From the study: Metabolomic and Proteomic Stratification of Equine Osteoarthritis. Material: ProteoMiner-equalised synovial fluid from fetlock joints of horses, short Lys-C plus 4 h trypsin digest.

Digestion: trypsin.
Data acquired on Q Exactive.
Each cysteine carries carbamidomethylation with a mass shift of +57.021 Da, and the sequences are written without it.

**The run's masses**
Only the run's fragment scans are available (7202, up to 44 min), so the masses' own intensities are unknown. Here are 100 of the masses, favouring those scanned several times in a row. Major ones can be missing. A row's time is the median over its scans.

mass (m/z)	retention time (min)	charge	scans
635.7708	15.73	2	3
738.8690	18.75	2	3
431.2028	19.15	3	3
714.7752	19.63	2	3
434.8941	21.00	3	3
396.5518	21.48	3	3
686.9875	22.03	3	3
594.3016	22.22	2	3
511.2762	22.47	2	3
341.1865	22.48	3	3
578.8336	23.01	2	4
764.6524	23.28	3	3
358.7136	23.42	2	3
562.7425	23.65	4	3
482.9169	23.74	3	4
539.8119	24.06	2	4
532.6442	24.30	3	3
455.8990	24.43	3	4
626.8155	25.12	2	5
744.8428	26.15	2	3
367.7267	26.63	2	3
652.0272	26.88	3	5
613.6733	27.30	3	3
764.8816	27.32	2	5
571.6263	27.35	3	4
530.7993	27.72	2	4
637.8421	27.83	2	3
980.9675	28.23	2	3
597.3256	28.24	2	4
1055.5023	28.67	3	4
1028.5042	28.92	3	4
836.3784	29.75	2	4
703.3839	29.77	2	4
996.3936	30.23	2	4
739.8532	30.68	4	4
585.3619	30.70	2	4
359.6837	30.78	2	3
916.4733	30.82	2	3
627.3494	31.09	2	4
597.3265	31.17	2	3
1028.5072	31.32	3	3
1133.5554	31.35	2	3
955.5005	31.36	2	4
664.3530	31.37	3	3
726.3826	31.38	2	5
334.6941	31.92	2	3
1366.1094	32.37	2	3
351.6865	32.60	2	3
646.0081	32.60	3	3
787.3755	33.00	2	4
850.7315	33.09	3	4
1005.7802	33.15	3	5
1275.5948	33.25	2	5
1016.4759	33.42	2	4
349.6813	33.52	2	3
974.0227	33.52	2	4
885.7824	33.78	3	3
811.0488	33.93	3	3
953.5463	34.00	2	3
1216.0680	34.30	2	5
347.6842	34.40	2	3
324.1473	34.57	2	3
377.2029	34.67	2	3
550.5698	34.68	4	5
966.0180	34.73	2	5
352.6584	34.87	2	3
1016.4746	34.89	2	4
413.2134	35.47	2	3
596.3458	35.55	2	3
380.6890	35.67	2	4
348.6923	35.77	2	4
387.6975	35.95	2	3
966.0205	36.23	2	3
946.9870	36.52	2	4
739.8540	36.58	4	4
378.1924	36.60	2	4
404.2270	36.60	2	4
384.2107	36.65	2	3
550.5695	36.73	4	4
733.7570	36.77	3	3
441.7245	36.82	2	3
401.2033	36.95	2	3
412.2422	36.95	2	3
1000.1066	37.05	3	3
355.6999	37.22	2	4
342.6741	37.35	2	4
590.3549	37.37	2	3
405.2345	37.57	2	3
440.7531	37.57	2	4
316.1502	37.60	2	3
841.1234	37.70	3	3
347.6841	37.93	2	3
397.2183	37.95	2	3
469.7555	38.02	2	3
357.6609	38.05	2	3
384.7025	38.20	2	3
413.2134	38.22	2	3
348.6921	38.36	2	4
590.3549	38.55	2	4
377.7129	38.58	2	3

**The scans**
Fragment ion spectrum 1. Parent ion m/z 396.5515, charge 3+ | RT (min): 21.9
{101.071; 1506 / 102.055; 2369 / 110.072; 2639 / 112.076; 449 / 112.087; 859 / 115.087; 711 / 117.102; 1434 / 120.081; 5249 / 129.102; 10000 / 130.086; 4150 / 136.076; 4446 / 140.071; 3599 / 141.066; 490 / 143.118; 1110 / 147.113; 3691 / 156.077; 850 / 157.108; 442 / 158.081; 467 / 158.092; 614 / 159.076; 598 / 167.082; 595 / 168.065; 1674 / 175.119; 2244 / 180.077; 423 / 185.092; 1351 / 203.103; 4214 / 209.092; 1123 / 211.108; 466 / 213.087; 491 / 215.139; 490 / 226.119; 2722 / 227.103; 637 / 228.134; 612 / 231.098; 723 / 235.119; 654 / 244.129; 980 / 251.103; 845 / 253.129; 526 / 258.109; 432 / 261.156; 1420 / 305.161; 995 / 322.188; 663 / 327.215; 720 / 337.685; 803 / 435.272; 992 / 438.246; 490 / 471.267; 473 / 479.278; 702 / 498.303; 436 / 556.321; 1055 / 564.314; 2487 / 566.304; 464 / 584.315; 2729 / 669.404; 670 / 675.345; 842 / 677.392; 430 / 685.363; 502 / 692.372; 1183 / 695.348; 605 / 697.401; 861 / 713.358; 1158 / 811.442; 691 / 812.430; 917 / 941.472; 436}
Marked peaks: 129.102 -> y1-H2O, 130.086 -> y1-NH3, 147.113 -> y1, 102.055 -> a1, 101.071 -> Imm-Q, 556.321 -> b5, 112.087 -> Imm-R-NH3, 669.404 -> b6, 685.363 -> y6-H2O
Best match: ERKAALQDEK
How sure: 0.65
From: Cytochrome P450 family 4 subfamily B member 1 (A0A5F5PH14), if the peptide is right

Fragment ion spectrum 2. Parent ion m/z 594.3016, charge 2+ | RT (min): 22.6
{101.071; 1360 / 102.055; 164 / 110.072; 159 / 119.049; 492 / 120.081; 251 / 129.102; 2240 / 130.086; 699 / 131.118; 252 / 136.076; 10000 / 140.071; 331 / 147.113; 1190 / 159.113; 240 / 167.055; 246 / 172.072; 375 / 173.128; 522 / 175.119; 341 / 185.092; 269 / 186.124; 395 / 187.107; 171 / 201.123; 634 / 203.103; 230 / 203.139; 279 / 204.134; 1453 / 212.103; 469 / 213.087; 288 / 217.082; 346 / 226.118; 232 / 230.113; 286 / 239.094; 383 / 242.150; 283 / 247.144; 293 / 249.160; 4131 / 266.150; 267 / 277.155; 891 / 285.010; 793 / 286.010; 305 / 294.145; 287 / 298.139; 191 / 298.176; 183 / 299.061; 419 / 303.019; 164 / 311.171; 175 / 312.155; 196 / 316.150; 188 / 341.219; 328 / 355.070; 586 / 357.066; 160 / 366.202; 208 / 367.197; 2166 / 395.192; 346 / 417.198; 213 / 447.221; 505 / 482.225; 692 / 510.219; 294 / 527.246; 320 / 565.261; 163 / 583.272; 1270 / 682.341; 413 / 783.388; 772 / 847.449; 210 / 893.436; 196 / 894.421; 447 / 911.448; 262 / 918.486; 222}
Marked peaks: 136.076 -> Imm-Y, 249.160 -> a2, 129.102 -> y1-H2O, 367.197 -> y3, 204.134 -> y2, 101.071 -> Imm-Q, 583.272 -> y5, 147.113 -> y1, 277.155 -> b2, 783.388 -> y7, 130.086 -> y1-NH3, 482.225 -> y4, 201.123 -> internal TV, 173.128 -> internal TV-CO, 447.221 -> y8-H2O++, 212.103 -> internal QT-H2O, 894.421 -> y8-NH3, 682.341 -> y6, 186.124 -> y2-H2O, 217.082 -> internal TD, 230.113 -> internal QT, 242.150 -> internal LQ, 911.448 -> y8, 417.198 -> internal TVTD, 893.436 -> y8-H2O, 298.139 -> internal VTD-H2O, 316.150 -> internal VTD, 187.107 -> y2-NH3, 565.261 -> y5-H2O
Best match: YLQTVTDYGK
How sure: 0.99
From: Apolipoprotein A-II (APOA2, P83704)

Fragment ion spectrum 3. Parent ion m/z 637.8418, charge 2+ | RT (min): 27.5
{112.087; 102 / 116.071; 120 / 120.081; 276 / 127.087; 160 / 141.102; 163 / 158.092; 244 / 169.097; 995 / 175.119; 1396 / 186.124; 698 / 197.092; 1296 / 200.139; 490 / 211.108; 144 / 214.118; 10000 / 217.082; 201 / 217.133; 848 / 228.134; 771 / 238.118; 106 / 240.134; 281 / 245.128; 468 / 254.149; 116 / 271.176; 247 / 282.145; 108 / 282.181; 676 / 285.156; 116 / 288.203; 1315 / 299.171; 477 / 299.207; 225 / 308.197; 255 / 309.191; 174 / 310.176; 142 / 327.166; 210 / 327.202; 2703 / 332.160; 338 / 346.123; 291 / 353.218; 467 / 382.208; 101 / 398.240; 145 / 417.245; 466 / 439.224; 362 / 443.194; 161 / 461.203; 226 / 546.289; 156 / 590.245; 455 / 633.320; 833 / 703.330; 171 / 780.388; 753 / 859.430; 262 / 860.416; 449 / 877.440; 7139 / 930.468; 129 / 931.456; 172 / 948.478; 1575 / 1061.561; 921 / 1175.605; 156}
Marked peaks: 214.118 -> b2, 877.440 -> y7, 327.202 -> b3, 948.478 -> y8, 175.119 -> y1, 288.203 -> y2, 197.092 -> b2-NH3, 169.097 -> internal AP, 1061.561 -> y9, 217.133 -> internal PF-CO, 633.320 -> y5, 228.134 -> internal NL, 780.388 -> y6, 186.124 -> a2, 282.181 -> internal LAP, 200.139 -> internal NL-CO, 299.171 -> internal NLA, 245.128 -> internal PF, 417.245 -> y3, 590.245 -> internal PFSEE, 860.416 -> y7-NH3, 439.224 -> y7++, 332.160 -> internal PFS, 346.123 -> internal SEE, 120.081 -> Imm-F, 859.430 -> y7-H2O, 271.176 -> y2-NH3, 158.092 -> y1-NH3, 461.203 -> internal PFSE, 299.207 -> a3, 217.082 -> internal SE, 309.191 -> b3-H2O, 931.456 -> y8-NH3, 703.330 -> internal PFSEEL, 141.102 -> internal AP-CO, 1175.605 -> y10, 546.289 -> y4, 398.240 -> b4, 310.176 -> b3-NH3, 930.468 -> y8-H2O, 112.087 -> Imm-R-NH3
Best match: VNLAPFSEELR
How sure: 0.99
From: Apolipoprotein A-I (APOA1, A0A9L0RR06)

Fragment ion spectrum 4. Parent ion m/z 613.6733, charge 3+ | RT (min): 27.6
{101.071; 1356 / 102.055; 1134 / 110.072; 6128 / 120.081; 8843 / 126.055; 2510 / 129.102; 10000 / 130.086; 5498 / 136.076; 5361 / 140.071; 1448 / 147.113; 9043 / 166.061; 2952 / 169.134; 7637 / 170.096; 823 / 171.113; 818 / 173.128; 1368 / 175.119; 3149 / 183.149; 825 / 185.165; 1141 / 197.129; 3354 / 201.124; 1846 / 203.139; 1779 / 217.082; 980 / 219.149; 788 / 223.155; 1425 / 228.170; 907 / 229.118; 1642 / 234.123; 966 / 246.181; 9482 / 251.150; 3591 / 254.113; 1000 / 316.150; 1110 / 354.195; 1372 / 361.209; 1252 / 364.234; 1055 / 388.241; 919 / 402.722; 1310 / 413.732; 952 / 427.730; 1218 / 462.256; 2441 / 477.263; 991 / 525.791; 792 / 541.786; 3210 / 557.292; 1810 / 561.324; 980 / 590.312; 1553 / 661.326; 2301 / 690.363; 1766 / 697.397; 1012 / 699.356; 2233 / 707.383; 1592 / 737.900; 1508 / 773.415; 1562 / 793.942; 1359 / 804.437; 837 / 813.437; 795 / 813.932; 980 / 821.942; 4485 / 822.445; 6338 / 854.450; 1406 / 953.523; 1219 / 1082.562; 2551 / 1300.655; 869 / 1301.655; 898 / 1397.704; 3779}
Marked peaks: 129.102 -> y1-H2O, 246.181 -> y2, 147.113 -> y1, 120.081 -> Imm-F, 169.134 -> a2, 822.445 -> y14++ iso1, 130.086 -> y1-NH3, 821.942 -> y14++, 197.129 -> b2, 462.256 -> y4, 690.363 -> y6, 707.383 -> internal PPRDLQ, 773.415 -> y13++, 101.071 -> Imm-Q, 361.209 -> y3, 102.055 -> Imm-E, 316.150 -> internal VTD, 561.324 -> y5, 813.932 -> y14-NH3++ iso1, 228.170 -> y2-H2O, 813.437 -> y14-NH3++, 525.791 -> b9++
Best match: VPPPRDLQFVEVTDVK
How sure: 0.99
From: Fibronectin (FN1, Q28377)

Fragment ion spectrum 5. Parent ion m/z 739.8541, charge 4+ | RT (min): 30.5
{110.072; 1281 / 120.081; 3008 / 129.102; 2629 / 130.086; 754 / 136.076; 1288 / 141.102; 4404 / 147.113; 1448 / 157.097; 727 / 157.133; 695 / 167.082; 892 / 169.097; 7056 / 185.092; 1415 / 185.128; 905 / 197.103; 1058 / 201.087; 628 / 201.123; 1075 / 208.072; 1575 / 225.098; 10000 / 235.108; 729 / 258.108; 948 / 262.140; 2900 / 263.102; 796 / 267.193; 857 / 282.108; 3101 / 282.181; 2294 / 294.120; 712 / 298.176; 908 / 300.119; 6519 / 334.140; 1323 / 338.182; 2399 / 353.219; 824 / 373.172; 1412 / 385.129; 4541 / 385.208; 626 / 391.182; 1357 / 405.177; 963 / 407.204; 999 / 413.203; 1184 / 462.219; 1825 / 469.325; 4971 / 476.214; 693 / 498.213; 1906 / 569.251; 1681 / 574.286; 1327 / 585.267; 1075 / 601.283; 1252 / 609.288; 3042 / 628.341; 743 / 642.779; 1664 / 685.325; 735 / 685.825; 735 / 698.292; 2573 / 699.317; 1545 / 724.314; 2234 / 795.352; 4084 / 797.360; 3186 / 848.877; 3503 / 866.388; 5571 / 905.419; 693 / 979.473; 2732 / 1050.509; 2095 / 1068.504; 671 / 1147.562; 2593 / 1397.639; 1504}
Marked peaks: 225.098 -> b2, 169.097 -> internal PA, 300.119 -> internal PSD, 866.388 -> y8, 385.129 -> b3, 141.102 -> internal PA-CO, 795.352 -> y7, 848.877 -> b15++, 797.360 -> b7, 282.108 -> internal PSD-H2O, 609.288 -> y5, 120.081 -> Imm-F, 262.140 -> y2, 979.473 -> y9, 129.102 -> y1-H2O, 1147.562 -> y11, 698.292 -> b6, 282.181 -> internal LPA, 724.314 -> y6, 1050.509 -> y10, 498.213 -> b4, 462.219 -> y4, 569.251 -> b5, 642.779 -> b11++, 699.317 -> b12++, 1397.639 -> b12, 147.113 -> y1, 185.092 -> internal PS, 373.172 -> y3-H2O, 391.182 -> y3, 574.286 -> y11++, 334.140 -> internal ADF, 110.072 -> Imm-H, 413.203 -> internal DLPS, 585.267 -> b10++, 197.103 -> a2, 405.177 -> internal AADF, 258.108 -> internal AAD, 298.176 -> internal LPS, 185.128 -> internal IA, 167.082 -> internal PS-H2O, 353.219 -> internal PALA, 263.102 -> internal DF, 130.086 -> y1-NH3, 235.108 -> internal DF-CO, 157.097 -> internal PS-CO, 157.133 -> internal IA-CO, 905.419 -> b16++, 201.087 -> internal AE
Best match: SHCIAEVKEDDLPSDLPALAADFAEDK
How sure: 0.99
From: Albumin (ALB, P35747)

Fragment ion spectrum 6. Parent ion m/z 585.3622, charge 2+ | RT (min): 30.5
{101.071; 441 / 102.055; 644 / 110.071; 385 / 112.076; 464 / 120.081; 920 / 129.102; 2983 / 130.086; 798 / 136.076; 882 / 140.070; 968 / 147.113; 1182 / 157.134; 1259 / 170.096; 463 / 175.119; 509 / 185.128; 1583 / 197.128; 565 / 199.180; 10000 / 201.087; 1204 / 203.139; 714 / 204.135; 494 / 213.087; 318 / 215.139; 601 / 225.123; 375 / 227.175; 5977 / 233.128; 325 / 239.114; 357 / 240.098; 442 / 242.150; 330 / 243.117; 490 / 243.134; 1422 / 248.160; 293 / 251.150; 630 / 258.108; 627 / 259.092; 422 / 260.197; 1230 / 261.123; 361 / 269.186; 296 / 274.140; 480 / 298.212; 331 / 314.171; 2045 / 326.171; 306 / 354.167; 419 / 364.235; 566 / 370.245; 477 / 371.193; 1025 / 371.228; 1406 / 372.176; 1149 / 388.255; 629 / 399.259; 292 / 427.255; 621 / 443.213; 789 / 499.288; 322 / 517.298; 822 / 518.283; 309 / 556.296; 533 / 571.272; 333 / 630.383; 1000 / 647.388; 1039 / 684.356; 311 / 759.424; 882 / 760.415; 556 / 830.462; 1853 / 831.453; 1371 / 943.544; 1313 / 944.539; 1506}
Marked peaks: 199.180 -> a2, 227.175 -> b2, 129.102 -> y1-H2O, 314.171 -> internal LAE, 830.462 -> y7, 185.128 -> internal LA, 944.539 -> y8 iso1, 243.134 -> internal EL, 371.228 -> y3-NH3, 943.544 -> y8, 157.134 -> internal LA-CO, 260.197 -> y2, 201.087 -> internal AE, 147.113 -> y1, 372.176 -> internal ELE, 371.193 -> internal LEQ, 630.383 -> y5, 759.424 -> y6, 517.298 -> y4, 130.086 -> y1-NH3, 443.213 -> internal AELE, 102.055 -> Imm-E, 388.255 -> y3, 258.108 -> internal EQ, 427.255 -> internal LLAE, 215.139 -> internal EL-CO, 370.245 -> y3-H2O, 240.098 -> internal EQ-H2O, 101.071 -> Imm-Q, 354.167 -> internal ELE-H2O, 225.123 -> internal EL-H2O, 298.212 -> internal LLA, 242.150 -> internal QL, 499.288 -> y4-H2O
Best match: ILLAELEQLK
How sure: 0.99
From: Vimentin (VIM, A0A3Q2HXD5)

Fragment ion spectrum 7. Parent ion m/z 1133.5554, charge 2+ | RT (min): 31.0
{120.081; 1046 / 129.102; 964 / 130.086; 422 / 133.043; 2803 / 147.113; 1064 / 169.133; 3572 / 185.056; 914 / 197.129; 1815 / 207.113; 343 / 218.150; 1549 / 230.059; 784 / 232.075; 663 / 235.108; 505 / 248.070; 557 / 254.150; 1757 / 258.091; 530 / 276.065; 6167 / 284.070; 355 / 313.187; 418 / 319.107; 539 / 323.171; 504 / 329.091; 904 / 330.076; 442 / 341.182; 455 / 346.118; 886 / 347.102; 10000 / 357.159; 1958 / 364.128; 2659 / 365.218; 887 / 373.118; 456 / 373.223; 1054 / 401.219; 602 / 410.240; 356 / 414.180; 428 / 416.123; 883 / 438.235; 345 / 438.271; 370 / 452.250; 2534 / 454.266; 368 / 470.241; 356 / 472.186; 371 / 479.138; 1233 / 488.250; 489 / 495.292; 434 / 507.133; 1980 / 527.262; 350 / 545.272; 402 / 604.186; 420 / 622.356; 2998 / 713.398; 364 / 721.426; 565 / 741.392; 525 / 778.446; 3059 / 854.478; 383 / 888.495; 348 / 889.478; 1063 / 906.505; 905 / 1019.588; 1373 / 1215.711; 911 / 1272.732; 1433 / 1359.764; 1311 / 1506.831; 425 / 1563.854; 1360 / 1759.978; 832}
Marked peaks: 347.102 -> b3, 276.065 -> b2, 169.133 -> internal PV-CO, 778.446 -> y8, 622.356 -> y6, 133.043 -> a1, 452.250 -> y4, 507.133 -> b4, 357.159 -> internal CPV, 197.129 -> internal PV, 254.150 -> internal PVG, 218.150 -> y2, 1272.732 -> y13, 1019.588 -> y10, 1563.854 -> y16, 1359.764 -> y14, 479.138 -> a4, 147.113 -> y1, 889.478 -> y9-NH3, 120.081 -> Imm-F, 129.102 -> y1-H2O, 1215.711 -> y12, 906.505 -> y9, 329.091 -> b3-H2O, 365.218 -> y3, 1759.978 -> y18, 232.075 -> internal AC, 401.219 -> internal PVGF, 721.426 -> y7, 248.070 -> a2, 319.107 -> a3, 258.091 -> internal CP, 235.108 -> internal FS, 488.250 -> internal PVGFS, 341.182 -> internal SGPV, 495.292 -> internal PVLQG, 414.180 -> internal CPVG, 1506.831 -> y15, 130.086 -> y1-NH3, 604.186 -> b5, 545.272 -> internal PVGFSG, 438.271 -> internal PVLQ, 888.495 -> y9-H2O, 207.113 -> internal FS-CO
Best match: CDACPVGFSGPVLQGVGISFAK
How sure: 0.99
From: Thrombospondin-4 (THBS4, F7E0P3)

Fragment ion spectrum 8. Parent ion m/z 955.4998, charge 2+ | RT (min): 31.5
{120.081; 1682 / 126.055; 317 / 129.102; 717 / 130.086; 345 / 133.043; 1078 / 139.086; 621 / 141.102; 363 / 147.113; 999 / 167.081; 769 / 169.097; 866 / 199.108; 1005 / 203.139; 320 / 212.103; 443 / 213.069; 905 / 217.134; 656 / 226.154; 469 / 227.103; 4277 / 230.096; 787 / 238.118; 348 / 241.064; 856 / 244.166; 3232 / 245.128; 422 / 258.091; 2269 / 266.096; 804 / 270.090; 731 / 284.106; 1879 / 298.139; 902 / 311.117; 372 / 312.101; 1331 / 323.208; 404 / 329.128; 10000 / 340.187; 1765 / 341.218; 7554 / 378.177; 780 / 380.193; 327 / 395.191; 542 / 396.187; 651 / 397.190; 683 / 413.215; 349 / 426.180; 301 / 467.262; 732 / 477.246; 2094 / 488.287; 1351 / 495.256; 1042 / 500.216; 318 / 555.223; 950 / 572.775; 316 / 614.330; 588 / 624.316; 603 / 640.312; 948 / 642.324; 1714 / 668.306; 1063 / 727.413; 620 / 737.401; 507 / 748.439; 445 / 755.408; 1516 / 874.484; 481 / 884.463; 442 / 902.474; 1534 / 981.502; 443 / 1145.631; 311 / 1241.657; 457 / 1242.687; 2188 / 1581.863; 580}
Marked peaks: 329.128 -> b3, 341.218 -> y3, 227.103 -> internal PE, 244.166 -> y2, 258.091 -> b2, 1242.687 -> y12, 340.187 -> internal PEL, 120.081 -> Imm-F, 488.287 -> y4, 133.043 -> a1, 668.306 -> b6, 495.256 -> internal PGGPSV, 199.108 -> internal PE-CO, 147.113 -> y1, 555.223 -> b5, 640.312 -> a6, 298.139 -> internal APE, 169.097 -> internal PA, 230.096 -> a2, 129.102 -> y1-H2O, 217.134 -> internal FP-CO, 396.187 -> internal PGGPS, 1581.863 -> y15, 395.191 -> internal PAPE, 226.154 -> y2-H2O, 748.439 -> y6, 212.103 -> internal PGG, 245.128 -> internal FP, 323.208 -> y3-H2O, 311.117 -> b3-H2O, 141.102 -> internal PA-CO, 130.086 -> y1-NH3, 1145.631 -> y11, 426.180 -> b4
Best match: CPAPELPGGPSVFIFPPK
How sure: 0.99
From: Immunoglobulin heavy constant mu (IGHM, H9GZQ9)

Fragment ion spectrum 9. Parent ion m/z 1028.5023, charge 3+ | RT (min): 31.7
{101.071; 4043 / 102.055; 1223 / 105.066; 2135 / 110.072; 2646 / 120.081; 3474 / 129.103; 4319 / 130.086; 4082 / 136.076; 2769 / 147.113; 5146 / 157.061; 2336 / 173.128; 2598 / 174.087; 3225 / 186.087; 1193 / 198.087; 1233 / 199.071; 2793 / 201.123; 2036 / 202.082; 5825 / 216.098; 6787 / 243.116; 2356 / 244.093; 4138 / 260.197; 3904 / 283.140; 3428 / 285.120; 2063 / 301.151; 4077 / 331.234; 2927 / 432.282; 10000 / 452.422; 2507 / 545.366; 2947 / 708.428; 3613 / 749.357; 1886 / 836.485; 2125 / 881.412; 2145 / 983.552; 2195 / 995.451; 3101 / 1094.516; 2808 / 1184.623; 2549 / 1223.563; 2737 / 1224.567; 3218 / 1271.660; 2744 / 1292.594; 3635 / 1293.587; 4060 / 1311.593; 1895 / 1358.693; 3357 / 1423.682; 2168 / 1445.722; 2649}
Marked peaks: 432.282 -> y4, 216.098 -> internal SQ, 202.082 -> b2, 147.113 -> y1, 129.103 -> y1-H2O, 244.093 -> internal NE, 130.086 -> y1-NH3, 301.151 -> b3, 1293.587 -> b12-NH3, 101.071 -> Imm-Q, 260.197 -> y2, 1292.594 -> b12-H2O, 708.428 -> y6, 120.081 -> Imm-F, 283.140 -> b3-H2O, 1358.693 -> y12, 174.087 -> a2, 1224.567 -> b11 iso1, 995.451 -> b9, 545.366 -> y5, 331.234 -> y3, 1094.516 -> b10, 136.076 -> Imm-Y, 1271.660 -> y11, 1223.563 -> b11, 1445.722 -> y13, 110.072 -> Imm-H, 173.128 -> internal LS-CO, 1184.623 -> y10, 983.552 -> y8, 1423.682 -> b13, 881.412 -> b8, 836.485 -> y7, 201.123 -> internal LS, 198.087 -> internal SQ-H2O, 102.055 -> Imm-E
Best match: NSVNELSHNVESISQSSSSNFQYITALK
How sure: 0.99
From: Fibrinogen beta chain (FGB, F6PH38)

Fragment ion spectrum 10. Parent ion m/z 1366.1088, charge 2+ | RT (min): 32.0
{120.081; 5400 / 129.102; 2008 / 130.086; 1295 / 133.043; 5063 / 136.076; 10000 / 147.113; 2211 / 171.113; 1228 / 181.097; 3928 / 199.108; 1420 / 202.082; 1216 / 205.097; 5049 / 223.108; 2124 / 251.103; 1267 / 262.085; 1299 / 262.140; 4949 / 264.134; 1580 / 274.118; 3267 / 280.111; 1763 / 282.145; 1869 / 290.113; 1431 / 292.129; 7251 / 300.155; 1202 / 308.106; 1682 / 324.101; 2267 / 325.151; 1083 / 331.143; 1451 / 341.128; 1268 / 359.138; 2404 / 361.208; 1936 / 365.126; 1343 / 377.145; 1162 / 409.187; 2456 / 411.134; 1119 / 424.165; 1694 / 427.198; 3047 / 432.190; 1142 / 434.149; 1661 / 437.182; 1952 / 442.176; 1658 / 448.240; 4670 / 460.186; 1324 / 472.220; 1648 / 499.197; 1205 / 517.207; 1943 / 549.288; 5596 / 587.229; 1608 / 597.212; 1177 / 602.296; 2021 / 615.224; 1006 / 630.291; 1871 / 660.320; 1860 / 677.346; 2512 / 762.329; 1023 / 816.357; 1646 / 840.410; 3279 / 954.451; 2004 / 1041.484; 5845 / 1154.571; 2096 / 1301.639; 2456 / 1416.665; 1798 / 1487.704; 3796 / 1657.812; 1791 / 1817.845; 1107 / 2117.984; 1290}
Marked peaks: 136.076 -> Imm-Y, 292.129 -> b3, 1041.484 -> y9, 549.288 -> y5, 120.081 -> Imm-F, 133.043 -> Imm-C(cam), 205.097 -> b2, 262.140 -> y2, 448.240 -> y4, 181.097 -> internal PT-H2O, 1487.704 -> y13, 840.410 -> y7, 274.118 -> b3-H2O, 677.346 -> y6, 1301.639 -> y11, 359.138 -> internal CPT, 324.101 -> internal YC, 147.113 -> y1, 223.108 -> internal SY-CO, 1154.571 -> y10, 129.102 -> y1-H2O, 954.451 -> y8, 437.182 -> b4-H2O, 517.207 -> internal PTTCG, 361.208 -> y3, 630.291 -> internal PTTCGI, 282.145 -> internal PTT-H2O, 660.320 -> y6-NH3, 1416.665 -> y12, 1657.812 -> y15, 587.229 -> a5, 264.134 -> a3, 331.143 -> internal CGI, 199.108 -> internal PT, 460.186 -> internal CPTT, 262.085 -> internal TC, 130.086 -> y1-NH3, 341.128 -> internal CPT-H2O, 251.103 -> internal SY, 171.113 -> internal GI, 202.082 -> internal SN, 300.155 -> internal PTT, 597.212 -> b5-H2O, 432.190 -> internal TCGI, 411.134 -> internal SYC, 1817.845 -> y16, 615.224 -> b5
Best match: FGSYCPTTCGIADFLSNYQTSVDK
How sure: 0.99
From: Fibrinogen gamma chain (FGG, F6W2Y1)

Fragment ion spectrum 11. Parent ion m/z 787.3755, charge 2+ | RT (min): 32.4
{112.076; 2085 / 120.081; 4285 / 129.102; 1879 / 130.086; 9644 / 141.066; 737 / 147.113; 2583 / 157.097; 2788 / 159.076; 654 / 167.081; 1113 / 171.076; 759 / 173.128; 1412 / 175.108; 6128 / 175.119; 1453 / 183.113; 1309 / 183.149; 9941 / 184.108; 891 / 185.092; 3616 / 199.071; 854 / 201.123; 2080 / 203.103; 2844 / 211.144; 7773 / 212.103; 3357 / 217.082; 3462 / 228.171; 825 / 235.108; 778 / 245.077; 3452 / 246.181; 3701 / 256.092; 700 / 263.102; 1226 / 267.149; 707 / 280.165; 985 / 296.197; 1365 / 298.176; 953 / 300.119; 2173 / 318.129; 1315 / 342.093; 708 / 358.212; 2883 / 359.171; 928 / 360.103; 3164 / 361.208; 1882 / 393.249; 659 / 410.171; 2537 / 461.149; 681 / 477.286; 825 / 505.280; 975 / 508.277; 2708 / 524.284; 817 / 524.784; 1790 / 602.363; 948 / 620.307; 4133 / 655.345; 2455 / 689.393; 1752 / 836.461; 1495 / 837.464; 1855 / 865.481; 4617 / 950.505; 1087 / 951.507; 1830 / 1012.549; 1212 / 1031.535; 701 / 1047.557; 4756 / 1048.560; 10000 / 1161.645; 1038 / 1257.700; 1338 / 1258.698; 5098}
Marked peaks: 130.086 -> y1-NH3, 175.108 -> a2, 865.481 -> y7, 120.081 -> Imm-F, 620.307 -> internal PLFFD, 246.181 -> y2, 185.092 -> b2-H2O, 360.103 -> internal DED, 358.212 -> internal FPL, 203.103 -> b2, 508.277 -> y4, 147.113 -> y1, 410.171 -> internal FFD, 655.345 -> y5, 300.119 -> b3-H2O, 361.208 -> y3, 129.102 -> y1-H2O, 318.129 -> b3, 1012.549 -> y8, 505.280 -> internal FPLF, 228.171 -> y2-H2O, 342.093 -> internal DED-H2O, 461.149 -> internal TDED
Best match: TTDEDFPLFFDVK
How sure: 0.99
From: Prothrombin (F2, F7BFJ1)
Apparently also in the isolation window: ISLPLPNFSSLNLR (2+, m/z 785.95): 175.119 -> y1, 201.123 -> b2, 602.363 -> y5, 689.393 -> y6, 836.461 -> y7, 950.505 -> y8, 1047.557 -> y9, 1257.700 -> y11

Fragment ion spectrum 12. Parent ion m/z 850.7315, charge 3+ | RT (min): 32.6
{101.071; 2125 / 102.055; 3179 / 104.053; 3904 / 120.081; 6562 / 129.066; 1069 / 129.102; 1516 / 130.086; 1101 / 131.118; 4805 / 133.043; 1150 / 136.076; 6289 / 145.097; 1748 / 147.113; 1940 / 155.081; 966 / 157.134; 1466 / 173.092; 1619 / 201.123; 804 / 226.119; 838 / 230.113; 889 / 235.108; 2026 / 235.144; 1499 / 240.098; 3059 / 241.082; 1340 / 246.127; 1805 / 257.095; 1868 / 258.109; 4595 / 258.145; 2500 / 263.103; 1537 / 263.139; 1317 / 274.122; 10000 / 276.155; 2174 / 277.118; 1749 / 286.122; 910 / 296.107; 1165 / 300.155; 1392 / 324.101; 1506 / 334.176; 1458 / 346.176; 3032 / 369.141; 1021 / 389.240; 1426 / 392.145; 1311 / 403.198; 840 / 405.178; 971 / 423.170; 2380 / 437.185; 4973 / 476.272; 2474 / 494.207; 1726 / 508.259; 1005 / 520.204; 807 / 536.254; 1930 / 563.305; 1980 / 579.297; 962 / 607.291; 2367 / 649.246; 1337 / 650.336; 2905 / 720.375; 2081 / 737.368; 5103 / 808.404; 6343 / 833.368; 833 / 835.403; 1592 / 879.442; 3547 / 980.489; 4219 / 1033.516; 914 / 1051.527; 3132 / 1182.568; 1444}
Marked peaks: 274.122 -> b2, 120.081 -> Imm-F, 808.404 -> y8, 136.076 -> Imm-Y, 737.368 -> y7, 437.185 -> b3, 258.109 -> internal EQ, 980.489 -> y10, 104.053 -> Imm-M, 879.442 -> y9, 102.055 -> Imm-E, 1051.527 -> y11, 240.098 -> internal EQ-H2O, 650.336 -> y6, 258.145 -> y2-H2O, 476.272 -> y4, 423.170 -> internal CYV, 607.291 -> b5, 276.155 -> y2, 101.071 -> Imm-Q, 720.375 -> b6, 235.108 -> internal DF-CO, 563.305 -> y5, 147.113 -> y1, 536.254 -> b4, 246.127 -> a2, 277.118 -> internal FE, 145.097 -> internal AT-CO, 494.207 -> internal CYVA, 173.092 -> internal AT, 835.403 -> b7, 263.103 -> internal DF, 129.102 -> y1-H2O, 324.101 -> internal CY, 235.144 -> internal YV-CO, 334.176 -> internal YVA, 1182.568 -> y12, 389.240 -> y3, 300.155 -> internal ALD, 263.139 -> internal YV, 392.145 -> internal DFE, 296.107 -> internal CY-CO, 133.043 -> Imm-C(cam), 130.086 -> y1-NH3, 508.259 -> a4, 405.178 -> internal FEQ, 155.081 -> internal AT-H2O, 579.297 -> a5, 1033.516 -> y11-H2O, 230.113 -> internal AAS, 520.204 -> internal DFEQ, 201.123 -> internal SL
Best match: LCYVALDFEQEMATAASSSSLEK
How sure: 0.99
From: Actin, cytoplasmic 1 (ACTB, P60708)

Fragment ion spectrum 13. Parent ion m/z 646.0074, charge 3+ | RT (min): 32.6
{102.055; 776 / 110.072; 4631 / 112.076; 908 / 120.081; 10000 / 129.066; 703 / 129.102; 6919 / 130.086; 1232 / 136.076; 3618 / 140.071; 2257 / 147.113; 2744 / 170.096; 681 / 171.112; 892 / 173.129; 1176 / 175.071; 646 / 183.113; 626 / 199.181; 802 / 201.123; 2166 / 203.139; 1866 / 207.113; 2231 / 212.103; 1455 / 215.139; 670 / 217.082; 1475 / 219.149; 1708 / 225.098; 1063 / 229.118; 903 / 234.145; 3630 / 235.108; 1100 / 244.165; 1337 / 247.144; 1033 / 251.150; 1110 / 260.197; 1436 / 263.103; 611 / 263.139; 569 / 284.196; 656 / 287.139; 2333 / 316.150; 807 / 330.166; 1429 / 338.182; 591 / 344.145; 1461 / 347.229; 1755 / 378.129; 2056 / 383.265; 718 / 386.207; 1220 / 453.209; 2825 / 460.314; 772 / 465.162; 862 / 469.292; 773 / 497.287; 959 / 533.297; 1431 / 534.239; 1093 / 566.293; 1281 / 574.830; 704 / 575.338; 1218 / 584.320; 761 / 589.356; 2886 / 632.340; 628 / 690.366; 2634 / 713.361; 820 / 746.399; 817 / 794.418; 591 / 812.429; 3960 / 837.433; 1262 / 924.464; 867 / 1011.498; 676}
Marked peaks: 120.081 -> Imm-F, 129.102 -> y1-H2O, 110.072 -> Imm-H, 812.429 -> b7, 234.145 -> y2, 453.209 -> internal HSLD, 147.113 -> y1, 690.366 -> y6, 378.129 -> internal FDD, 347.229 -> y3, 219.149 -> a2, 344.145 -> internal DDL, 837.433 -> y7, 130.086 -> y1-NH3, 575.338 -> y5, 247.144 -> b2, 497.287 -> b4, 924.464 -> y8, 465.162 -> internal SFDD, 316.150 -> internal SLD, 469.292 -> a4, 460.314 -> y4, 584.320 -> b5, 1011.498 -> y9, 338.182 -> internal LHS, 794.418 -> b7-H2O
Best match: VFLHSLDISSFDDLISK
How sure: 0.99
From: BPI fold containing family A member 2 (BPIFA2, F7DU87)

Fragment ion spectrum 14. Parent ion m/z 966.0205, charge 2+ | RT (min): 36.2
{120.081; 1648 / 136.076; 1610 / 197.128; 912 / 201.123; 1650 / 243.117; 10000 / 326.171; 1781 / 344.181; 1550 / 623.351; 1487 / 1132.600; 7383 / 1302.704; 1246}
Marked peaks: 1132.600 -> y10, 326.171 -> b3-H2O, 201.123 -> internal TV, 120.081 -> Imm-F, 344.181 -> b3, 623.351 -> y5, 1302.704 -> y12, 197.128 -> b2-H2O
Best match: ITEVWGIPSPIDTVFTR
How sure: 0.90
From: SMB domain-containing protein (F6VTD3)

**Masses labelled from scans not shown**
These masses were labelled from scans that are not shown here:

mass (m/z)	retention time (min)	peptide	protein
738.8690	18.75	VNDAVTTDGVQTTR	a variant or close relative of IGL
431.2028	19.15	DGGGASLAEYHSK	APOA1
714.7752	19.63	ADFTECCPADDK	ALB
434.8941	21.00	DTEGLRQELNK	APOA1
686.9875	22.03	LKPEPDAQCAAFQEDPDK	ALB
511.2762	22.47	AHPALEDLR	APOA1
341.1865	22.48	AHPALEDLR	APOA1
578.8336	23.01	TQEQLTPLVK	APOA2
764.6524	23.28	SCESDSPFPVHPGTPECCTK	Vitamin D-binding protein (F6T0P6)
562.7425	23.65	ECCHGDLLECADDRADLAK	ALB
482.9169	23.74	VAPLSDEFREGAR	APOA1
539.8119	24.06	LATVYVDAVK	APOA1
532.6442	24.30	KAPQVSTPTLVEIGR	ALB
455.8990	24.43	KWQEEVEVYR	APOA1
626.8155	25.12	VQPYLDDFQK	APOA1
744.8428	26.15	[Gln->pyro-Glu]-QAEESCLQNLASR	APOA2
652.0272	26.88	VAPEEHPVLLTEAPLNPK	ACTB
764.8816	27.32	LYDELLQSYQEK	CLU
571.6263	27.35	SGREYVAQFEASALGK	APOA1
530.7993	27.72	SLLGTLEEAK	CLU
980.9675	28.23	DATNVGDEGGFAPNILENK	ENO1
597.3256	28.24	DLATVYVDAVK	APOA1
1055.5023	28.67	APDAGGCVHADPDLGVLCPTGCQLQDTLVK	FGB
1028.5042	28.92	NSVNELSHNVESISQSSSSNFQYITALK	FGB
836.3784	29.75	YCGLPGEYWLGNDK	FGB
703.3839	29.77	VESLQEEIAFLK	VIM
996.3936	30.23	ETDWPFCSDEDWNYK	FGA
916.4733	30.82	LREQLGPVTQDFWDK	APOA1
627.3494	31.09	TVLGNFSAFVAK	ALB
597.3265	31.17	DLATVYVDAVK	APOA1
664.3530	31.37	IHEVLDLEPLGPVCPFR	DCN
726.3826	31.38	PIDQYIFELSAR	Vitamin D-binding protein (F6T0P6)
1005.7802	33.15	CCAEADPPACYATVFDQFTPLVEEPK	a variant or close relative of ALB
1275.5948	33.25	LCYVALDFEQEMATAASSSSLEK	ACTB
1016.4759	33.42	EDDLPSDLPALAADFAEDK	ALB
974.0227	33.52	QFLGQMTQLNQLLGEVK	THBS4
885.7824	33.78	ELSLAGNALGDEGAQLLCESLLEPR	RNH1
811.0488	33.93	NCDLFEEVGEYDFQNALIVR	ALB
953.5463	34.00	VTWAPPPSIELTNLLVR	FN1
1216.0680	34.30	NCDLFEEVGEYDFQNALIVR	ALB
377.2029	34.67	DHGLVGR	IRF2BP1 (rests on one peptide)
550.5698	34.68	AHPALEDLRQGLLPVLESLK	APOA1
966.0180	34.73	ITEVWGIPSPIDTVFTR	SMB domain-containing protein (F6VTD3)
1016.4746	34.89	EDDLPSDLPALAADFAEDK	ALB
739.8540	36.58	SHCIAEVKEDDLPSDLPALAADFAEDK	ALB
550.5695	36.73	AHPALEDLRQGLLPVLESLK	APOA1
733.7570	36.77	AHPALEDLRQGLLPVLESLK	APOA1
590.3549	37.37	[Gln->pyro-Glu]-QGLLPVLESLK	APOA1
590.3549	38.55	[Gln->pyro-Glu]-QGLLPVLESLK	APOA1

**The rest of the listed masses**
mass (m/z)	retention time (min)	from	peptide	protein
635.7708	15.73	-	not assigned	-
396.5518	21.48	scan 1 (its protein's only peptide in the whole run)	ERKAALQDEK (uncertain)	Cytochrome P450 family 4 subfamily B member 1 (A0A5F5PH14), if the peptide is right (rests on one peptide)
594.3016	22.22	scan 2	YLQTVTDYGK	APOA2
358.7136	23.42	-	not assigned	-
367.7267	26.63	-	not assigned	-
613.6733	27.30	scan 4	VPPPRDLQFVEVTDVK	FN1
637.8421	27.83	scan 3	VNLAPFSEELR	APOA1
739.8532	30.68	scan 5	SHCIAEVKEDDLPSDLPALAADFAEDK	ALB
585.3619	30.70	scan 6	ILLAELEQLK	VIM
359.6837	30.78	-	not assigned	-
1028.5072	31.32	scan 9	NSVNELSHNVESISQSSSSNFQYITALK	FGB
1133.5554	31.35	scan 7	CDACPVGFSGPVLQGVGISFAK	THBS4
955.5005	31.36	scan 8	CPAPELPGGPSVFIFPPK	IGHM
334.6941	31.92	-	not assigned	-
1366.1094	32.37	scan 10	FGSYCPTTCGIADFLSNYQTSVDK	FGG
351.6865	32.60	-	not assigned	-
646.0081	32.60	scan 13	VFLHSLDISSFDDLISK	BPIFA2
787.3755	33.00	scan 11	TTDEDFPLFFDVK	Prothrombin (F7BFJ1)
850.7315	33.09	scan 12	LCYVALDFEQEMATAASSSSLEK	ACTB
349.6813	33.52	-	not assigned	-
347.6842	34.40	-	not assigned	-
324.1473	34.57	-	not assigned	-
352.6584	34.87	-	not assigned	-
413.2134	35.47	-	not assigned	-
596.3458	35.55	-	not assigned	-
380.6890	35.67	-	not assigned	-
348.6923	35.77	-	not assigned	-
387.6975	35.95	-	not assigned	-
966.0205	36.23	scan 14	ITEVWGIPSPIDTVFTR	SMB domain-containing protein (F6VTD3)
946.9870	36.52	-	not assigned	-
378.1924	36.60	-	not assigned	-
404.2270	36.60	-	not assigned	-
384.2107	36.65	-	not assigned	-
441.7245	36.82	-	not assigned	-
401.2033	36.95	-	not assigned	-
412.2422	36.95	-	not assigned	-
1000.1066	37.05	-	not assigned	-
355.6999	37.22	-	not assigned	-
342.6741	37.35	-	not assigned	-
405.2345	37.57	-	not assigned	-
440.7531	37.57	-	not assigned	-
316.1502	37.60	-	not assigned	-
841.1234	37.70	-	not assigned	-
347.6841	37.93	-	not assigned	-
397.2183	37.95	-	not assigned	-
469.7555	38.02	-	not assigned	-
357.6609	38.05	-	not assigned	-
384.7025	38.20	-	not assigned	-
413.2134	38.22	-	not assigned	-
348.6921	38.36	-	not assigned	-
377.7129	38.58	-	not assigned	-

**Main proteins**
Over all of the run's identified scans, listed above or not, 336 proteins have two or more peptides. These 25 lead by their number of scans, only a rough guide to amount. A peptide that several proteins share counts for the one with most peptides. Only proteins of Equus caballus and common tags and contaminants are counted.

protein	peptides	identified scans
Apolipoprotein A-I (APOA1, A0A9L0RR06)	41	178
Albumin (ALB, P35747)	55	162
Complement C3 (C3, A0A9L0RG95)	88	113
Fibronectin (FN1, Q28377)	67	93
Vitamin D-binding protein (GC, F6T0P6)	35	92
Actin, cytoplasmic 1 (ACTB, P60708)	31	91
Thrombospondin-4 (THBS4, F7E0P3)	49	89
Clusterin (CLU, Q29482)	21	75
C4a anaphylatoxin (LOC100059239, A0A9L0R7H5)	56	74
Vimentin (VIM, A0A3Q2HXD5)	38	72
Talin 1 (TLN1, A0A9L0T6A2)	59	67
Complement factor H (CFH, F7E3H8)	45	63
Plasminogen (PLG, A0A9L0SQ87)	42	59
Fibrinogen beta chain (FGB, F6PH38)	29	59
Fibrinogen gamma chain (FGG, F6W2Y1)	28	59
Cartilage oligomeric matrix protein (COMP, F6U3D3)	33	52
Gelsolin (GSN, Q28372)	31	48
Fibrinogen alpha chain (FGA, A0A3Q2HTG2)	27	45
Apolipoprotein A-IV (APOA4, A0A5F5PEE6)	30	41
Decorin (DCN, O46542)	16	37
Aggrecan core protein (ACAN, F7C3C6)	27	34
Ras GTPase-activating-like protein IQGAP1 (IQGAP1, A0A3Q2HXB2)	32	33
phosphopyruvate hydratase (ENO1, A0A3Q2IEM4)	22	33
SMB domain-containing protein (F6VTD3)	19	32
Pyruvate kinase (PKM, A0A3Q2I196)	23	31